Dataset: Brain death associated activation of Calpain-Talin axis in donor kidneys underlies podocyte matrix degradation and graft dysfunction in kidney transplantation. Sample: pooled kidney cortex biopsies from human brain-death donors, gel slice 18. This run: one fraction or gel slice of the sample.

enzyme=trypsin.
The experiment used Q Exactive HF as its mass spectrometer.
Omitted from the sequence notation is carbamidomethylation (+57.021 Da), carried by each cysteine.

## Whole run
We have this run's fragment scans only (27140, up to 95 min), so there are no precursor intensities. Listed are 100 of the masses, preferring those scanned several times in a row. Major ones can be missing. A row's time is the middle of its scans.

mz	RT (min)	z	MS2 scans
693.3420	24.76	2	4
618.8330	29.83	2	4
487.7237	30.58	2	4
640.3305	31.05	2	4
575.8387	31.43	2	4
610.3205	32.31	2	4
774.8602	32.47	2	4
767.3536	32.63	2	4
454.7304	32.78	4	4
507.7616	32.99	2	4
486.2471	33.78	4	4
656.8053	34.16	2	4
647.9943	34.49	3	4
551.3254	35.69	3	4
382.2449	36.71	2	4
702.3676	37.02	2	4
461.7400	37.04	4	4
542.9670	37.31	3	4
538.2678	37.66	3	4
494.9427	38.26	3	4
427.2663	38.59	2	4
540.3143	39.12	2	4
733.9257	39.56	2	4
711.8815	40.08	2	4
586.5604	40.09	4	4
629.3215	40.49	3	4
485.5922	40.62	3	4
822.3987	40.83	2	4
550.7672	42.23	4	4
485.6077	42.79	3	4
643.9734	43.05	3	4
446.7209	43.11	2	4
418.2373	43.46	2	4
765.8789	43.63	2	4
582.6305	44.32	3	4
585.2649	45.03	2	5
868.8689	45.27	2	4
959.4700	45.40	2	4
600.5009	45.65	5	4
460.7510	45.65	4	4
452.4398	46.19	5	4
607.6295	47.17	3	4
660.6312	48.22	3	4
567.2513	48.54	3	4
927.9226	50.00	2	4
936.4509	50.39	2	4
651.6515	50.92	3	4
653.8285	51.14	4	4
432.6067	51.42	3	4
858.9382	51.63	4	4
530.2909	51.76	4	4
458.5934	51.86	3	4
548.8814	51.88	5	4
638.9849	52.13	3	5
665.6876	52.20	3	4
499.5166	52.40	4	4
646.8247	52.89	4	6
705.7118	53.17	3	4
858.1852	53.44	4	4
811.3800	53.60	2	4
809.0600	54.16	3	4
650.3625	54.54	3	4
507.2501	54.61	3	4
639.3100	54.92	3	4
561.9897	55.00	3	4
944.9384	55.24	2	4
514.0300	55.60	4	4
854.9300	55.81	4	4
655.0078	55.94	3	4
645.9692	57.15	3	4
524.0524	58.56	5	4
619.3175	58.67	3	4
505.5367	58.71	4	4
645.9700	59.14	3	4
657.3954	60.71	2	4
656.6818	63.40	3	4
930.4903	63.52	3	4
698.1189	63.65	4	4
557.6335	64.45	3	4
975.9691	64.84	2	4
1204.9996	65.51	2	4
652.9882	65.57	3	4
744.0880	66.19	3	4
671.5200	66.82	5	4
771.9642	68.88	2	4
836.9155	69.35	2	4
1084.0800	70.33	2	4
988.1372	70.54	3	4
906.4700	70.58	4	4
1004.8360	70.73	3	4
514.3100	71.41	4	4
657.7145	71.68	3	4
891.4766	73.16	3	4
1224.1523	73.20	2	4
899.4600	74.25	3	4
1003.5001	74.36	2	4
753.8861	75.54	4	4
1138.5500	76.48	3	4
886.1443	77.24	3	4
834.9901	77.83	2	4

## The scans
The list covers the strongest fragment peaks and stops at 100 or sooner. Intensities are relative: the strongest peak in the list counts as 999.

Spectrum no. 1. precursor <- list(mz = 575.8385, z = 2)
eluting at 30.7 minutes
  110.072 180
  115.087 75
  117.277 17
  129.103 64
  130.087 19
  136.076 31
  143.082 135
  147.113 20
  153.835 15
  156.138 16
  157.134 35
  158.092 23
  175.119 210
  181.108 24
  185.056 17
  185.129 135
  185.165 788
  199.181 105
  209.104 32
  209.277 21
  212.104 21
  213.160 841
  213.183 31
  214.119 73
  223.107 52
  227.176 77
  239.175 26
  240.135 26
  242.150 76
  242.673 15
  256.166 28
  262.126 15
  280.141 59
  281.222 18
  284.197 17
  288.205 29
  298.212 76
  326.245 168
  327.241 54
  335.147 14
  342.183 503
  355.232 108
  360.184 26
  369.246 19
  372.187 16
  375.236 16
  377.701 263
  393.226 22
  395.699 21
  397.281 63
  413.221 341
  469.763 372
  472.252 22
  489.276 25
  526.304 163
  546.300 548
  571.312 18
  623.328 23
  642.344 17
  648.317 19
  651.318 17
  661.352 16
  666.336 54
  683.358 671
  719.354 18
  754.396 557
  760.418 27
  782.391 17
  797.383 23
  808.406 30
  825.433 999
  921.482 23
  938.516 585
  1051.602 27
Interpretation: VLIAAHGNSLR 99%
From: Phosphoglycerate mutase 1 (PGAM1, P18669) (or a close relative)
Peak identities:
ion	m/z
immonium H	110.072
int AA-CO	115.087
int AA	143.082
int IA-CO	157.134
y(1)-NH3	158.092
y(1)	175.119
int AH-CO	181.108
int IA	185.129
a(2)	185.165
int LI-CO	199.181
int AH	209.104
b(2)	213.160
int LI	227.176
int IAA	256.166
int AAH	280.141
y(2)	288.205
int LIA	298.212
b(3)	326.245
y(6)++	342.183
int GNSL	372.187
y(3)	375.236
y(7)++	377.701
int IAAH	393.226
b(4)	397.281
y(8)++	413.221
y(9)++	469.763
y(4)-NH3	472.252
y(4)	489.276
y(10)++	526.304
y(5)	546.300
y(6)-NH3	666.336
y(6)	683.358
y(7)	754.396
y(8)-NH3	808.406
y(8)	825.433
y(9)-NH3	921.482
y(9)	938.516
y(10)	1051.602

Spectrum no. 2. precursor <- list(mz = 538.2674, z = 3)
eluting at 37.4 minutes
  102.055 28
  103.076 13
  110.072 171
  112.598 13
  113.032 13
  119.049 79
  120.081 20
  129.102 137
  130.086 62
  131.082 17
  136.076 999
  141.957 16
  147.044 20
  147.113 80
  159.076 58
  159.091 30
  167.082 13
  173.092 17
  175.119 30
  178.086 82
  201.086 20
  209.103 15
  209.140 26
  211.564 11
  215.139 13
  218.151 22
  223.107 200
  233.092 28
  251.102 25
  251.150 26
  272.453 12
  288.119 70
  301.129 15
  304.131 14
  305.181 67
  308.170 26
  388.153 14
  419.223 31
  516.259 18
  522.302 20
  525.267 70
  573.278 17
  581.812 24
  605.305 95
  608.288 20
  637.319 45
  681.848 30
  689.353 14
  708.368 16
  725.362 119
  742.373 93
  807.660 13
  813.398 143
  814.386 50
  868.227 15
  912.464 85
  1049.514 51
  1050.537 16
Interpretation: YSAELHVAHWNSAK 99%
From: Carbonic anhydrase 1 (CA1, P00915)
Peak identities:
ion	m/z
immonium E	102.055
immonium H	110.072
y(1)-H2O	129.102
y(1)-NH3	130.086
int SA-CO	131.082
immonium Y	136.076
y(1)	147.113
int SA	159.076
immonium W	159.091
int AE-CO	173.092
int AE	201.086
int AH	209.103
y(2)	218.151
a(2)	223.107
b(2)-H2O	233.092
b(2)	251.102
int LH	251.150
int SAE	288.119
int WN	301.129
b(3)-H2O	304.131
y(3)	305.181
int HVA	308.170
y(4)	419.223
y(9)-H2O++	516.259
y(9)++	525.267
y(10)++	581.812
y(5)	605.305
y(11)-H2O++	637.319
y(12)++	681.848
y(13)++	725.362
y(6)	742.373
y(7)	813.398
y(8)	912.464
y(9)	1049.514

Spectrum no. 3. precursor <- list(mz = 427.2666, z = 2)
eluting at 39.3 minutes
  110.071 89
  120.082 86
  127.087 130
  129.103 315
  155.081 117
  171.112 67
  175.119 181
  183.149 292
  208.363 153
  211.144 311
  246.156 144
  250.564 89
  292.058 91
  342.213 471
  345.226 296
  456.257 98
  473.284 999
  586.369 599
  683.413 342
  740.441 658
Interpretation: LGPLQVAR 99%
From: Electron transfer flavoprotein subunit beta (ETFB, P38117)
Peak identities:
ion	m/z
int GP-CO	127.087
int GP	155.081
b(2)	171.112
y(1)	175.119
int PL-CO	183.149
int PL	211.144
y(2)	246.156
y(6)++	342.213
y(3)	345.226
y(4)-NH3	456.257
y(4)	473.284
y(5)	586.369
y(6)	683.413
y(7)	740.441

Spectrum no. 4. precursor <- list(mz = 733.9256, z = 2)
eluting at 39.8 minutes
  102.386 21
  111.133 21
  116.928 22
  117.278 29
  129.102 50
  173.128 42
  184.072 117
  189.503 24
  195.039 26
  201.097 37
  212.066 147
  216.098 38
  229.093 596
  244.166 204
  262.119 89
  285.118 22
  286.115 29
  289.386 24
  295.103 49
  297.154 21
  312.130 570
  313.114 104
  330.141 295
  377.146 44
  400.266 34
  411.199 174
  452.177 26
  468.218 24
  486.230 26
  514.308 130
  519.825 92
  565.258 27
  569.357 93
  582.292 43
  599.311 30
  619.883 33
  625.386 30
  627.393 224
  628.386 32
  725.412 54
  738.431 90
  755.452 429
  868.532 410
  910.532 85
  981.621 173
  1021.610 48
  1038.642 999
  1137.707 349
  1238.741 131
Interpretation: NNTVGLIQLNRPK 99%
From: Enoyl-CoA hydratase, mitochondrial (ECHS1, P30084)
Peak identities:
ion	m/z
y(1)-H2O	129.102
a(2)	201.097
b(2)-NH3	212.066
int NT	216.098
b(2)	229.093
y(2)	244.166
b(3)-H2O	312.130
b(3)-NH3	313.114
b(3)	330.141
y(3)	400.266
b(4)-H2O	411.199
b(5)-H2O	468.218
b(5)	486.230
y(4)	514.308
y(9)++	519.825
y(10)++	569.357
b(6)-NH3	582.292
b(6)	599.311
y(11)++	619.883
y(5)	627.393
prec-NH3++	725.412
y(6)-NH3	738.431
y(6)	755.452
y(7)	868.532
y(8)	981.621
y(9)-NH3	1021.610
y(9)	1038.642
y(10)	1137.707

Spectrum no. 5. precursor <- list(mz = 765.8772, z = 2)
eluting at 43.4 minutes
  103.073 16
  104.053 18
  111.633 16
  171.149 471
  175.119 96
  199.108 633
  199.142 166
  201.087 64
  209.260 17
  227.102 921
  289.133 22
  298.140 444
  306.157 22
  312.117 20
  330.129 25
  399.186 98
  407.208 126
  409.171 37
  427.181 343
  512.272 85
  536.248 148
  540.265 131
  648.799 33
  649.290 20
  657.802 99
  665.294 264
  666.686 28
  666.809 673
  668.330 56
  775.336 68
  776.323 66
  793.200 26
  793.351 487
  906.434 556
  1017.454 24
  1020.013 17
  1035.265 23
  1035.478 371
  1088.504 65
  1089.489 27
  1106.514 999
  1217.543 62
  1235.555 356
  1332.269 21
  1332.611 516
Interpretation: VVPEAELQEETMR 99%
From: Enoyl-CoA hydratase domain-containing protein 3, mitochondrial (ECHDC3, Q96DC8)
Peak identities:
ion	m/z
immonium M	104.053
a(2)	171.149
y(1)	175.119
int PE-CO	199.108
b(2)	199.142
int EA	201.087
int PE	227.102
y(2)-NH3	289.133
int PEA	298.140
y(2)	306.157
int EAE-H2O	312.117
int EAE	330.129
y(3)	407.208
int PEAE	427.181
y(4)	536.248
int PEAEL	540.265
y(11)-H2O++	657.802
y(5)	665.294
y(11)++	666.809
int PEAELQ	668.330
y(6)-H2O	775.336
y(6)-NH3	776.323
y(6)	793.351
y(7)	906.434
y(8)	1035.478
y(9)-H2O	1088.504
y(9)-NH3	1089.489
y(9)	1106.514
y(10)-H2O	1217.543
y(10)	1235.555
y(11)	1332.611

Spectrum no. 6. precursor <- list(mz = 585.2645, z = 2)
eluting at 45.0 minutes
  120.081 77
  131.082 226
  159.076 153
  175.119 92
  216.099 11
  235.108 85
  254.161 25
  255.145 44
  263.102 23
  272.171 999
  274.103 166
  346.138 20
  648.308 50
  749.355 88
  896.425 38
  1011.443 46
Interpretation: SADFTNFDPR 99%
From: Carbonic anhydrase 2 (CA2, P00918)
Peak identities:
ion	m/z
immonium F	120.081
a(2)	131.082
b(2)	159.076
y(1)	175.119
int TN	216.099
int DF-CO	235.108
y(2)-H2O	254.161
y(2)-NH3	255.145
int DF	263.102
y(2)	272.171
b(3)	274.103
y(5)	648.308
y(6)	749.355
y(7)	896.425
y(8)	1011.443

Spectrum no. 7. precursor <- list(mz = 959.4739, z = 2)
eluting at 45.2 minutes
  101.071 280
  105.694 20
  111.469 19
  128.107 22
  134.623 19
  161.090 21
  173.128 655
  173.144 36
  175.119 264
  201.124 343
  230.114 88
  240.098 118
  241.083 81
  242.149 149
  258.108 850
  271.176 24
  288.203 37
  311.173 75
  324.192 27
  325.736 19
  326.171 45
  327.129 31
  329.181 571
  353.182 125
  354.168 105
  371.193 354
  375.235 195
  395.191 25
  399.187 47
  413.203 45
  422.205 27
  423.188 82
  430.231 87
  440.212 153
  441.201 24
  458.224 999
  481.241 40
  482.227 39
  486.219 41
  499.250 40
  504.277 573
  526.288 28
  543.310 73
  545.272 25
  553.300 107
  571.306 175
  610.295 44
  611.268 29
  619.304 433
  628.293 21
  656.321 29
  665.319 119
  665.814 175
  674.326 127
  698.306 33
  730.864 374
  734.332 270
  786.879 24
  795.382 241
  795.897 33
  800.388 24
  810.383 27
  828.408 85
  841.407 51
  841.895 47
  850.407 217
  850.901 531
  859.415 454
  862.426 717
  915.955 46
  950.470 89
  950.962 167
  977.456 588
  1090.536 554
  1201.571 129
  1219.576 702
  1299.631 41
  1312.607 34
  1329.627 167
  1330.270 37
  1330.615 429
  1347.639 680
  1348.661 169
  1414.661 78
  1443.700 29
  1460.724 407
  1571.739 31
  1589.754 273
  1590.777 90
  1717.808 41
Interpretation: SIQEIQELDKDDESLR 99%
From: Rho GDP-dissociation inhibitor 1 (ARHGDIA, P52565)
Peak identities:
ion	m/z
immonium Q	101.071
a(2)	173.128
y(1)	175.119
b(2)	201.124
int QE-CO	230.114
int QE-H2O	240.098
int IQ	242.149
int QE	258.108
y(2)-NH3	271.176
y(2)	288.203
b(3)-H2O	311.173
b(3)	329.181
int IQE-H2O	353.182
int IQE	371.193
y(3)	375.235
a(4)	430.231
b(4)-H2O	440.212
b(4)-NH3	441.201
b(4)	458.224
int QELD	486.219
int QEIQ	499.250
y(4)	504.277
a(5)	543.310
b(5)-H2O	553.300
b(5)	571.306
y(10)++	610.295
y(5)	619.304
y(11)-H2O++	665.319
y(11)-NH3++	665.814
y(11)++	674.326
y(12)++	730.864
y(6)	734.332
y(13)-NH3++	786.879
y(13)++	795.382
b(7)	828.408
y(14)-H2O++	850.407
y(14)-NH3++	850.901
y(14)++	859.415
y(7)	862.426
y(15)++	915.955
prec-H2O++	950.470
prec-NH3++	950.962
y(8)	977.456
y(9)	1090.536
y(10)-H2O	1201.571
y(10)	1219.576
b(11)	1299.631
y(11)-H2O	1329.627
y(11)-NH3	1330.615
y(11)	1347.639
b(12)	1414.661
y(12)-NH3	1443.700
y(12)	1460.724
y(13)-H2O	1571.739
y(13)	1589.754
y(14)	1717.808

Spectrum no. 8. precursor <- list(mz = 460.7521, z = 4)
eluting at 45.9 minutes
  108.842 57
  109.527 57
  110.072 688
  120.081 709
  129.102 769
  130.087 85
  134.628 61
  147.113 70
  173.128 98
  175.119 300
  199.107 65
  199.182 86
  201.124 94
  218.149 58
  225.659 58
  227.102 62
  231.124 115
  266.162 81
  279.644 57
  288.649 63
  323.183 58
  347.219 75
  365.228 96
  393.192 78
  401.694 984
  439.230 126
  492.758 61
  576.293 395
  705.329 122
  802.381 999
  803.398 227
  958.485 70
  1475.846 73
Interpretation: KHVLFGTVGVPEHTYR 99%
From: Thy-1 membrane glycoprotein (THY1, P04216)
Peak identities:
ion	m/z
immonium H	110.072
immonium F	120.081
int TV-CO	173.128
y(1)	175.119
int PE-CO	199.107
int TV	201.124
int PE	227.102
b(2)	266.162
y(4)-H2O++	279.644
y(4)++	288.649
b(3)-H2O	347.219
b(3)	365.228
y(6)++	401.694
y(3)	439.230
y(4)	576.293
y(5)	705.329
y(6)	802.381
y(8)	958.485

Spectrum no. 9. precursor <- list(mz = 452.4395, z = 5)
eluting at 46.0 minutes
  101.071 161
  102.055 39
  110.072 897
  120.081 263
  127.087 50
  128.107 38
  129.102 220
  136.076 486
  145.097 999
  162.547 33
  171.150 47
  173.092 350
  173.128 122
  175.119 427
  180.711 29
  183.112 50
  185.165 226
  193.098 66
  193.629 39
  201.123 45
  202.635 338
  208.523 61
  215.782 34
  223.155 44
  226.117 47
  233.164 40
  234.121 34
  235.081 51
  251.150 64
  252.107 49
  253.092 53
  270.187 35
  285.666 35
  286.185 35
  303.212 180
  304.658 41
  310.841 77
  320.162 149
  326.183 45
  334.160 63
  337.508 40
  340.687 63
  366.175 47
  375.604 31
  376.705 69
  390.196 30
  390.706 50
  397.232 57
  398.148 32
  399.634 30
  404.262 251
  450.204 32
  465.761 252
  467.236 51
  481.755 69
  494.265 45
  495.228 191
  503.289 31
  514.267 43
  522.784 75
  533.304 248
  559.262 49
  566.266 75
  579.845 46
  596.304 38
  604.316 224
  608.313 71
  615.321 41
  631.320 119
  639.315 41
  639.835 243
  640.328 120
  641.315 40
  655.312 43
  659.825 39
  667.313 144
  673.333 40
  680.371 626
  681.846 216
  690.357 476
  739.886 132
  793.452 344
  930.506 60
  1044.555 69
Interpretation: TANKDHLVTAYNHLFETKR 99%
From: Peptidyl-prolyl cis-trans isomerase FKBP3 (FKBP3, Q00688)
Peak identities:
ion	m/z
immonium E	102.055
immonium H	110.072
immonium F	120.081
immonium Y	136.076
a(2)	145.097
b(2)	173.092
int VT-CO	173.128
y(1)	175.119
int VT-H2O	183.112
y(3)-H2O++	193.629
int VT	201.123
y(3)++	202.635
int HL-CO	223.155
int HL	251.150
int NH	252.107
int DH	253.092
y(2)-NH3	286.185
y(2)	303.212
y(7)+++	310.841
b(6)++	334.160
y(5)++	340.687
int DHL	366.175
b(7)++	390.706
y(6)++	397.232
y(3)	404.262
y(7)++	465.761
b(9)-H2O++	481.755
int NKDH	495.228
y(8)-NH3++	514.267
y(8)++	522.784
y(4)	533.304
y(9)++	604.316
y(15)+++	615.321
y(10)-NH3++	631.320
y(10)++	639.835
b(6)	667.313
y(5)	680.371
y(11)-NH3++	681.846
y(11)++	690.357
y(12)++	739.886
y(6)	793.452
y(7)	930.506
y(8)	1044.555

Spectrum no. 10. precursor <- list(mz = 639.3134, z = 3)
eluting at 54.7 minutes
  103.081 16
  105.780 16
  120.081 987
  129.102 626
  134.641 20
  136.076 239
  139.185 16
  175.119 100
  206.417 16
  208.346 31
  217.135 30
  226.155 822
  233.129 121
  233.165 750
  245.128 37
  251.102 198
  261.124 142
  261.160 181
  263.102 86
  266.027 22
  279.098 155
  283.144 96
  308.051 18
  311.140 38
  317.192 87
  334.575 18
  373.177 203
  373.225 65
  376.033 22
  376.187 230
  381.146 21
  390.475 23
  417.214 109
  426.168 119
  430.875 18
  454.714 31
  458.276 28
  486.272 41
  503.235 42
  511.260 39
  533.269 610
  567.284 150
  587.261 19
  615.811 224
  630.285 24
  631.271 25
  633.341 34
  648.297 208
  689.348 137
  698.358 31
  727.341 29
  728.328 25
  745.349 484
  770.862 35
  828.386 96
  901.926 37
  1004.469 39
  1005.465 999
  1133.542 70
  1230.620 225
Interpretation: LFDYFPKPYPN[+0.9840]SEAAR 99%
From: Cytochrome c1, heme protein, mitochondrial (CYC1, P08574)
Peak identities:
ion	m/z
immonium F	120.081
immonium Y	136.076
y(1)	175.119
int FP-CO	217.135
int PK	226.155
int PY-CO	233.129
a(2)	233.165
int FP	245.128
int DY-CO	251.102
int PY	261.124
b(2)	261.160
int FD	263.102
int DY	279.098
int YF-CO	283.144
int YF	311.140
y(3)	317.192
y(7)++	373.177
int FPK	373.225
b(3)	376.187
int FDY	426.168
y(8)++	454.714
int PKPY	486.272
y(9)++	503.235
y(5)	533.269
y(10)++	567.284
y(11)++	615.811
y(6)-H2O	630.285
y(6)-NH3	631.271
y(6)	648.297
y(12)++	689.348
y(7)-H2O	727.341
y(7)-NH3	728.328
y(7)	745.349
y(14)++	828.386
y(15)++	901.926
y(9)	1005.465
y(11)	1230.620

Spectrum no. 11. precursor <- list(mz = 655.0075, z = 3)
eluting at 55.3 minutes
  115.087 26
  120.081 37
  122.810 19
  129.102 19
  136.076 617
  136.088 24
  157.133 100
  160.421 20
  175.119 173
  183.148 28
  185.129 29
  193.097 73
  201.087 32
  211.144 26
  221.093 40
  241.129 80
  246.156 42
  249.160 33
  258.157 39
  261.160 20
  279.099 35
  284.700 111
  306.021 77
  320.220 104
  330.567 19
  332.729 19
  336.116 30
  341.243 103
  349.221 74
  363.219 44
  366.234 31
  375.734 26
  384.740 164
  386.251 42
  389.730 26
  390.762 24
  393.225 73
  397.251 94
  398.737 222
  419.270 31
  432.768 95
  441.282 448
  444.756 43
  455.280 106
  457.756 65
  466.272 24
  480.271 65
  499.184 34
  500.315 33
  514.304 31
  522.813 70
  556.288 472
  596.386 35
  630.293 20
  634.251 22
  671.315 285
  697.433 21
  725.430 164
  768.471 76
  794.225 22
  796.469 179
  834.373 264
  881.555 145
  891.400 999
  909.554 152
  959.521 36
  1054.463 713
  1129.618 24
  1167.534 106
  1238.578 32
Interpretation: TRKPLEALYGYDYFAR 99%
From: Serine hydrolase BPHL (BPHL, Q86WA6)
Peak identities:
ion	m/z
immonium F	120.081
immonium Y	136.076
int AL-CO	157.133
y(1)	175.119
int PL-CO	183.148
int AL	185.129
int YG-CO	193.097
int EA	201.087
int PL	211.144
int YG	221.093
b(2)-NH3	241.129
y(2)	246.156
b(2)	258.157
int YD	279.099
int GYD	336.116
b(6)++	363.219
b(3)	386.251
b(7)-H2O++	389.730
y(3)	393.225
b(7)++	398.737
b(8)++	455.280
b(4)-NH3	466.272
int YGYD	499.184
y(4)	556.288
b(5)	596.386
y(5)	671.315
a(6)	697.433
b(6)	725.430
a(7)	768.471
b(7)	796.469
y(6)	834.373
a(8)	881.555
y(7)	891.400
b(8)	909.554
y(8)	1054.463
y(10)	1238.578

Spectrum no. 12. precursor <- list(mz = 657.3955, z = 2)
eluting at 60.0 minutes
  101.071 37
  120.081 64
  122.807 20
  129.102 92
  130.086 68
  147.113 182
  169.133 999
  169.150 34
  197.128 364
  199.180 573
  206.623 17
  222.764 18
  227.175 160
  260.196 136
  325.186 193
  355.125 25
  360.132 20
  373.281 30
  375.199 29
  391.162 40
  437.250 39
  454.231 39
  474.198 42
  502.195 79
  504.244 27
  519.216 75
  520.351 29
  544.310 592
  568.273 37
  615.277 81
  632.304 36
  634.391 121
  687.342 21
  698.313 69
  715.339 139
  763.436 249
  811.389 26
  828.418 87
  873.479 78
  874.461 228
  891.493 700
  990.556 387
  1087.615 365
Interpretation: LLPVQENFLLK 99%
From: Calbindin (CALB1, P05937) (or a close relative)
Peak identities:
ion	m/z
immonium Q	101.071
immonium F	120.081
y(1)-H2O	129.102
y(1)-NH3	130.086
y(1)	147.113
int PV-CO	169.133
int PV	197.128
a(2)	199.180
b(2)	227.175
y(2)	260.196
int PVQ	325.186
y(3)	373.281
int NFL	375.199
int ENF	391.162
y(7)-H2O++	437.250
int PVQE	454.231
int ENFL	504.244
int QENF	519.216
y(4)	520.351
y(9)++	544.310
int PVQEN	568.273
y(5)	634.391
int PVQENF	715.339
y(6)	763.436
y(7)-H2O	873.479
y(7)-NH3	874.461
y(7)	891.493
y(8)	990.556
y(9)	1087.615

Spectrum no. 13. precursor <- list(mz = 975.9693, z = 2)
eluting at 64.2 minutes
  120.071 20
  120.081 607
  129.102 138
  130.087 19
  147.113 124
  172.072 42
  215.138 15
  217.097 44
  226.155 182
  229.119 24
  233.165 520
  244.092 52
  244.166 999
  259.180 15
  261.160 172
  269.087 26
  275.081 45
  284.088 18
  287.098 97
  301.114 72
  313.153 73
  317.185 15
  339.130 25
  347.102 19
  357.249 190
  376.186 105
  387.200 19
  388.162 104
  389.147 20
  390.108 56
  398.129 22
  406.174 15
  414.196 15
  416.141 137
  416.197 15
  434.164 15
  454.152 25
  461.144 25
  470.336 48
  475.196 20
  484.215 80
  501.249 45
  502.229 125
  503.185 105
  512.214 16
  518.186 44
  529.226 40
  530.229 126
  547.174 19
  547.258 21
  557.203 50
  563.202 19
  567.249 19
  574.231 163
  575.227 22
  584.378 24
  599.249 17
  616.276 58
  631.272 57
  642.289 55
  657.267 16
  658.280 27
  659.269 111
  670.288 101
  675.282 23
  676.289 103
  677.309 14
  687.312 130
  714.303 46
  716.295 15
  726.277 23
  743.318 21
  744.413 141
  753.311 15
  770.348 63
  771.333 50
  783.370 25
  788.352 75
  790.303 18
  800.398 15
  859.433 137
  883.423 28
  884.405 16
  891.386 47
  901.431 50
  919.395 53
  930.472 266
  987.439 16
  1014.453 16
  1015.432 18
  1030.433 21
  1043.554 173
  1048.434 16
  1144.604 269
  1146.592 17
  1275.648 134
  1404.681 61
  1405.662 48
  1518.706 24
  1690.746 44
Interpretation: FLDGNEMTLADCNLLPK 99%
From: Chloride intracellular channel protein 4 (CLIC4, Q9Y696)
Peak identities:
ion	m/z
immonium F	120.081
y(1)-H2O	129.102
y(1)-NH3	130.087
y(1)	147.113
int GN	172.072
int TL	215.138
y(2)-H2O	226.155
int LD	229.119
a(2)	233.165
int NE	244.092
y(2)	244.166
b(2)	261.160
int CN	275.081
int DGN	287.098
int GNE	301.114
int ADC	347.102
y(3)	357.249
b(3)	376.186
int DCN	390.108
int DGNE	416.141
int ADCN	461.144
y(4)	470.336
int CNLL	501.249
b(5)-NH3	530.229
b(5)	547.258
y(5)	584.378
b(6)-H2O	658.280
b(6)-NH3	659.269
b(6)	676.289
y(6)	744.413
b(7)-NH3	790.303
y(7)	859.433
y(8)	930.472
y(9)	1043.554
y(10)	1144.604
y(11)	1275.648
y(12)	1404.681

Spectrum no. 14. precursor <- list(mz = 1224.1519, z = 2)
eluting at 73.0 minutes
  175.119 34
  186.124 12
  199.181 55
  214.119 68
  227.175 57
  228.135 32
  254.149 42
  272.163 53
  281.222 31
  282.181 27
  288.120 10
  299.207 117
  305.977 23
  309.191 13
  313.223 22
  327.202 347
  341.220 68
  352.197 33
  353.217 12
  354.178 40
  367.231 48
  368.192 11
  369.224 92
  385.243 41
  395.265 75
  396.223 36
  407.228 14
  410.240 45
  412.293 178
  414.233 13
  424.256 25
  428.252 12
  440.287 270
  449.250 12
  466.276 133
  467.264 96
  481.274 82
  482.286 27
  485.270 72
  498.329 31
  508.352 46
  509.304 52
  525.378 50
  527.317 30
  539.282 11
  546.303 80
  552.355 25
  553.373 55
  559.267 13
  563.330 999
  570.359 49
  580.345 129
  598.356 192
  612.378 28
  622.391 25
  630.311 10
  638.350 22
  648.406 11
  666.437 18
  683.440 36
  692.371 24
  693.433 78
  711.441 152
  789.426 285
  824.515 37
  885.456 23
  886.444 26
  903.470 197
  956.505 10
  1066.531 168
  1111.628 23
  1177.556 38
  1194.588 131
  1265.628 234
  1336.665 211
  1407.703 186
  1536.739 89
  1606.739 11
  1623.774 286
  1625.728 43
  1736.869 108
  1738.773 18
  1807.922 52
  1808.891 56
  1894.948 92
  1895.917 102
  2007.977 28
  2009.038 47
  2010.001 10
Interpretation: ILGGVISAISEAAAQYNPEPPPPR 99%
From: Calpain small subunit 1 (CAPNS1, P04632)
Peak identities:
ion	m/z
y(1)	175.119
a(2)	199.181
int GGV	214.119
b(2)	227.175
int LGG	228.135
int ISA-H2O	254.149
int ISA	272.163
int SEA	288.120
a(4)	313.223
int LGGV	327.202
b(4)	341.220
y(3)-NH3	352.197
y(3)	369.224
int ISAI	385.243
a(5)	412.293
b(5)	440.287
y(4)-NH3	449.250
y(4)	466.276
a(6)	525.378
y(5)-NH3	546.303
b(6)	553.373
y(5)	563.330
b(7)-H2O	622.391
a(8)	683.440
y(6)	692.371
b(8)-H2O	693.433
b(8)	711.441
y(7)	789.426
b(9)	824.515
y(8)-H2O	885.456
y(8)-NH3	886.444
y(8)	903.470
y(9)	1066.531
b(12)	1111.628
y(10)-NH3	1177.556
y(10)	1194.588
y(11)	1265.628
y(12)	1336.665
y(13)	1407.703
y(14)	1536.739
y(15)-NH3	1606.739
y(15)	1623.774
y(16)	1736.869
y(18)	1894.948

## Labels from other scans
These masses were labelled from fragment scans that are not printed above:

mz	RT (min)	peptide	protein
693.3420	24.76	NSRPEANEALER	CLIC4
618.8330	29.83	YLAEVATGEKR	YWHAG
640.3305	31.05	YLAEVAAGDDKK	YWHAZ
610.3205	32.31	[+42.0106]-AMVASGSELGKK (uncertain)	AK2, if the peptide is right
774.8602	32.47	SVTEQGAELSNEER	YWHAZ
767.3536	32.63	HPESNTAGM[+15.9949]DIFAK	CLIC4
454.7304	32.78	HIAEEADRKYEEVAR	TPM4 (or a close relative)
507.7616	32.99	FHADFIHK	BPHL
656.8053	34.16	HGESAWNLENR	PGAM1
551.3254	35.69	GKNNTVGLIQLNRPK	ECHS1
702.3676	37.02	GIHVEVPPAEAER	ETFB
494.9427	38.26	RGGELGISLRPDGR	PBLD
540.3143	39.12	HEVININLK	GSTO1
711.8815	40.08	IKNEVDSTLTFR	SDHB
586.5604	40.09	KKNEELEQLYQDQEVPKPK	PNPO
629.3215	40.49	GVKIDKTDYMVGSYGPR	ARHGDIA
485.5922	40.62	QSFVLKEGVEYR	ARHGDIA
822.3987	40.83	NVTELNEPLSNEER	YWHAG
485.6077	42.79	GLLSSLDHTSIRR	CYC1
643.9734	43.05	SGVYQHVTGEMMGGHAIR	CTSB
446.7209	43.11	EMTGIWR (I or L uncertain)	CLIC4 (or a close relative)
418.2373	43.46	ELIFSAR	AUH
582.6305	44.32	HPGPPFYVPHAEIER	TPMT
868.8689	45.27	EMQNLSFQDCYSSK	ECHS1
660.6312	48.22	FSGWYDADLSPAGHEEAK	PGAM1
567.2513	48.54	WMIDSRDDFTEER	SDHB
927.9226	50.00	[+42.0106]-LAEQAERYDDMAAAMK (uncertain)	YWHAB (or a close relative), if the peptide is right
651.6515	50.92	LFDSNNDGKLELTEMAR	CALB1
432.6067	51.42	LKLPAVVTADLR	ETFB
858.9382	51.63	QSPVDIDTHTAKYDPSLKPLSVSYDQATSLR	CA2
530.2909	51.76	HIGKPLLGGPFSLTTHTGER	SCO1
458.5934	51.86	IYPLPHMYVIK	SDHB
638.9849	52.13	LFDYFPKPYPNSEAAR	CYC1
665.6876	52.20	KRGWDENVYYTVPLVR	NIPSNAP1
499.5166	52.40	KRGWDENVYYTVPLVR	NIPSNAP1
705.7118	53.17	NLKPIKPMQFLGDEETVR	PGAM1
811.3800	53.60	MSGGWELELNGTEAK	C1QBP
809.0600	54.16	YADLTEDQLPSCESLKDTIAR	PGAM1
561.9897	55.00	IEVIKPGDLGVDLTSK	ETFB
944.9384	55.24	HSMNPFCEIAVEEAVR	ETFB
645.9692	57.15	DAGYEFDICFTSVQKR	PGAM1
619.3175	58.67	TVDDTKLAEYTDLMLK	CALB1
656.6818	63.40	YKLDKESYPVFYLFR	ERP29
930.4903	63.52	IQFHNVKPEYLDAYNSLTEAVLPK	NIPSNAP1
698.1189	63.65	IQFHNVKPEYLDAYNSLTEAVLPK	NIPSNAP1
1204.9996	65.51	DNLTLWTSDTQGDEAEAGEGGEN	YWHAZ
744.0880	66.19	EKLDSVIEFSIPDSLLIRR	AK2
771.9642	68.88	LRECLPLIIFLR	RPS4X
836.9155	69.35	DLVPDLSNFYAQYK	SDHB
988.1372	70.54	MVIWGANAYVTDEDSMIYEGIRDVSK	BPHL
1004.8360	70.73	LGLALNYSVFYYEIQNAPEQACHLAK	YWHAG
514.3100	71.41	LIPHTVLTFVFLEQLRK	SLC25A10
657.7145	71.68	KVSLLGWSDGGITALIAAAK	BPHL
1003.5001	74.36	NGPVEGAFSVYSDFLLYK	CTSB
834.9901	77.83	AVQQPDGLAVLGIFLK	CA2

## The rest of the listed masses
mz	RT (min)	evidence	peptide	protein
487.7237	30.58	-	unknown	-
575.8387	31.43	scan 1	VLIAAHGNSLR	PGAM1 (or a close relative)
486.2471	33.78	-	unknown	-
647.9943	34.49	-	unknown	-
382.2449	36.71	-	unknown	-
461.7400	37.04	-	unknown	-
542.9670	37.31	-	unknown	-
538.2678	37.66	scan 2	YSAELHVAHWNSAK	CA1
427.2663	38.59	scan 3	LGPLQVAR	ETFB
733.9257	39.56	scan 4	NNTVGLIQLNRPK	ECHS1
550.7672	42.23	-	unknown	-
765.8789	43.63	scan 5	VVPEAELQEETMR	ECHDC3
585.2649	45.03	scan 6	SADFTNFDPR	CA2
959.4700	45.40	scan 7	SIQEIQELDKDDESLR	ARHGDIA
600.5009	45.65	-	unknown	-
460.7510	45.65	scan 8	KHVLFGTVGVPEHTYR	THY1
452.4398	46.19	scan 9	TANKDHLVTAYNHLFETKR	FKBP3
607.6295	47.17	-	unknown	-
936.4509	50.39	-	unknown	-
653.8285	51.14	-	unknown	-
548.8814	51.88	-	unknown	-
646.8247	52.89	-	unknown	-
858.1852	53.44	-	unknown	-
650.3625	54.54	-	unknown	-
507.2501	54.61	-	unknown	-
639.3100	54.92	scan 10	LFDYFPKPYPN[+0.9840]SEAAR	CYC1
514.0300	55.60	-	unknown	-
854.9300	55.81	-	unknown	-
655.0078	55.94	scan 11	TRKPLEALYGYDYFAR	BPHL
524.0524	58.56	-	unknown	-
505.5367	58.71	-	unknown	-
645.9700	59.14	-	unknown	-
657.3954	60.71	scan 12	LLPVQENFLLK	CALB1 (or a close relative)
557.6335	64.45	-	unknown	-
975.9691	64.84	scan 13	FLDGNEMTLADCNLLPK	CLIC4
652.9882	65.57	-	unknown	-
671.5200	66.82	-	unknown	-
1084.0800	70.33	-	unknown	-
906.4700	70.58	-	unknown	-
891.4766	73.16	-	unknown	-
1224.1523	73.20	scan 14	ILGGVISAISEAAAQYNPEPPPPR	CAPNS1
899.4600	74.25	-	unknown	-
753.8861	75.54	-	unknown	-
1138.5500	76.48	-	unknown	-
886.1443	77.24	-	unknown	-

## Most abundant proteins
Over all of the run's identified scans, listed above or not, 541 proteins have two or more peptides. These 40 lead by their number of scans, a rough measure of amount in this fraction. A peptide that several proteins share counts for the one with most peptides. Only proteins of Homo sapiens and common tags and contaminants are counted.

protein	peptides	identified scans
Enoyl-CoA hydratase, mitochondrial (ECHS1, P30084)	35	203
Carbonic anhydrase 2 (CA2, P00918)	31	163
Phosphoglycerate mutase 1 (PGAM1, P18669)	30	161
Electron transfer flavoprotein subunit beta (ETFB, P38117)	30	139
Adenylate kinase 2, mitochondrial (AK2, P54819)	33	117
Cathepsin D (CTSD, P07339)	29	112
Chloride intracellular channel protein 4 (CLIC4, Q9Y696)	29	107
14-3-3 protein zeta/delta (YWHAZ, P63104)	32	101
Succinate dehydrogenase [ubiquinone] iron-sulfur subunit, mitochondrial (SDHB, P21912)	29	84
Protein NipSnap homolog 1 (NIPSNAP1, Q9BPW8)	25	84
Serine hydrolase BPHL (BPHL, Q86WA6)	25	83
Calbindin (CALB1, P05937)	28	77
Actin, cytoplasmic 2 (ACTG1, P63261) (or a close relative)	26	62
Glutathione S-transferase omega-1 (GSTO1, P78417)	23	61
Dehydrogenase/reductase SDR family member 4 (DHRS4, Q9BTZ2)	18	61
14-3-3 protein beta/alpha (YWHAB, P31946)	27	60
Enoyl-CoA hydratase domain-containing protein 3, mitochondrial (ECHDC3, Q96DC8)	24	59
Endoplasmic reticulum resident protein 29 (ERP29, P30040)	22	57
Cytochrome c1, heme protein, mitochondrial (CYC1, P08574)	19	57
Mitochondrial dicarboxylate carrier (SLC25A10, Q9UBX3)	25	55
14-3-3 protein gamma (YWHAG, P61981)	19	55
Methylglutaconyl-CoA hydratase, mitochondrial (AUH, Q13825)	28	53
Proteasome activator complex subunit 2 (PSME2, Q9UL46)	21	52
Rho GDP-dissociation inhibitor 1 (ARHGDIA, P52565)	16	50
Enoyl-CoA delta isomerase 1, mitochondrial (ECI1, P42126)	13	49
Small ribosomal subunit protein eS4, X isoform (RPS4X, P62701)	28	47
Calpain small subunit 1 (CAPNS1, P04632)	20	47
Tropomyosin alpha-4 chain (TPM4, P67936)	29	43
14-3-3 protein theta (YWHAQ, P27348)	21	42
Proteasome subunit alpha type-7 (PSMA7, O14818)	19	41
Peptidyl-prolyl cis-trans isomerase FKBP3 (FKBP3, Q00688)	21	39
Phenazine biosynthesis-like domain-containing protein (PBLD, P30039)	24	37
ADP/ATP translocase 2 (SLC25A5, P05141)	22	37
Mitochondrial 2-oxoglutarate/malate carrier protein (SLC25A11, Q02978)	21	36
High mobility group protein B2 (HMGB2, P26583)	16	35
14-3-3 protein eta (YWHAH, Q04917)	21	34
Thiopurine S-methyltransferase (TPMT, P51580)	21	34
Tricarboxylate transport protein, mitochondrial (SLC25A1, P53007)	21	33
Hydroxyacylglutathione hydrolase, mitochondrial (HAGH, Q16775)	18	33
Sepiapterin reductase (SPR, P35270)	18	32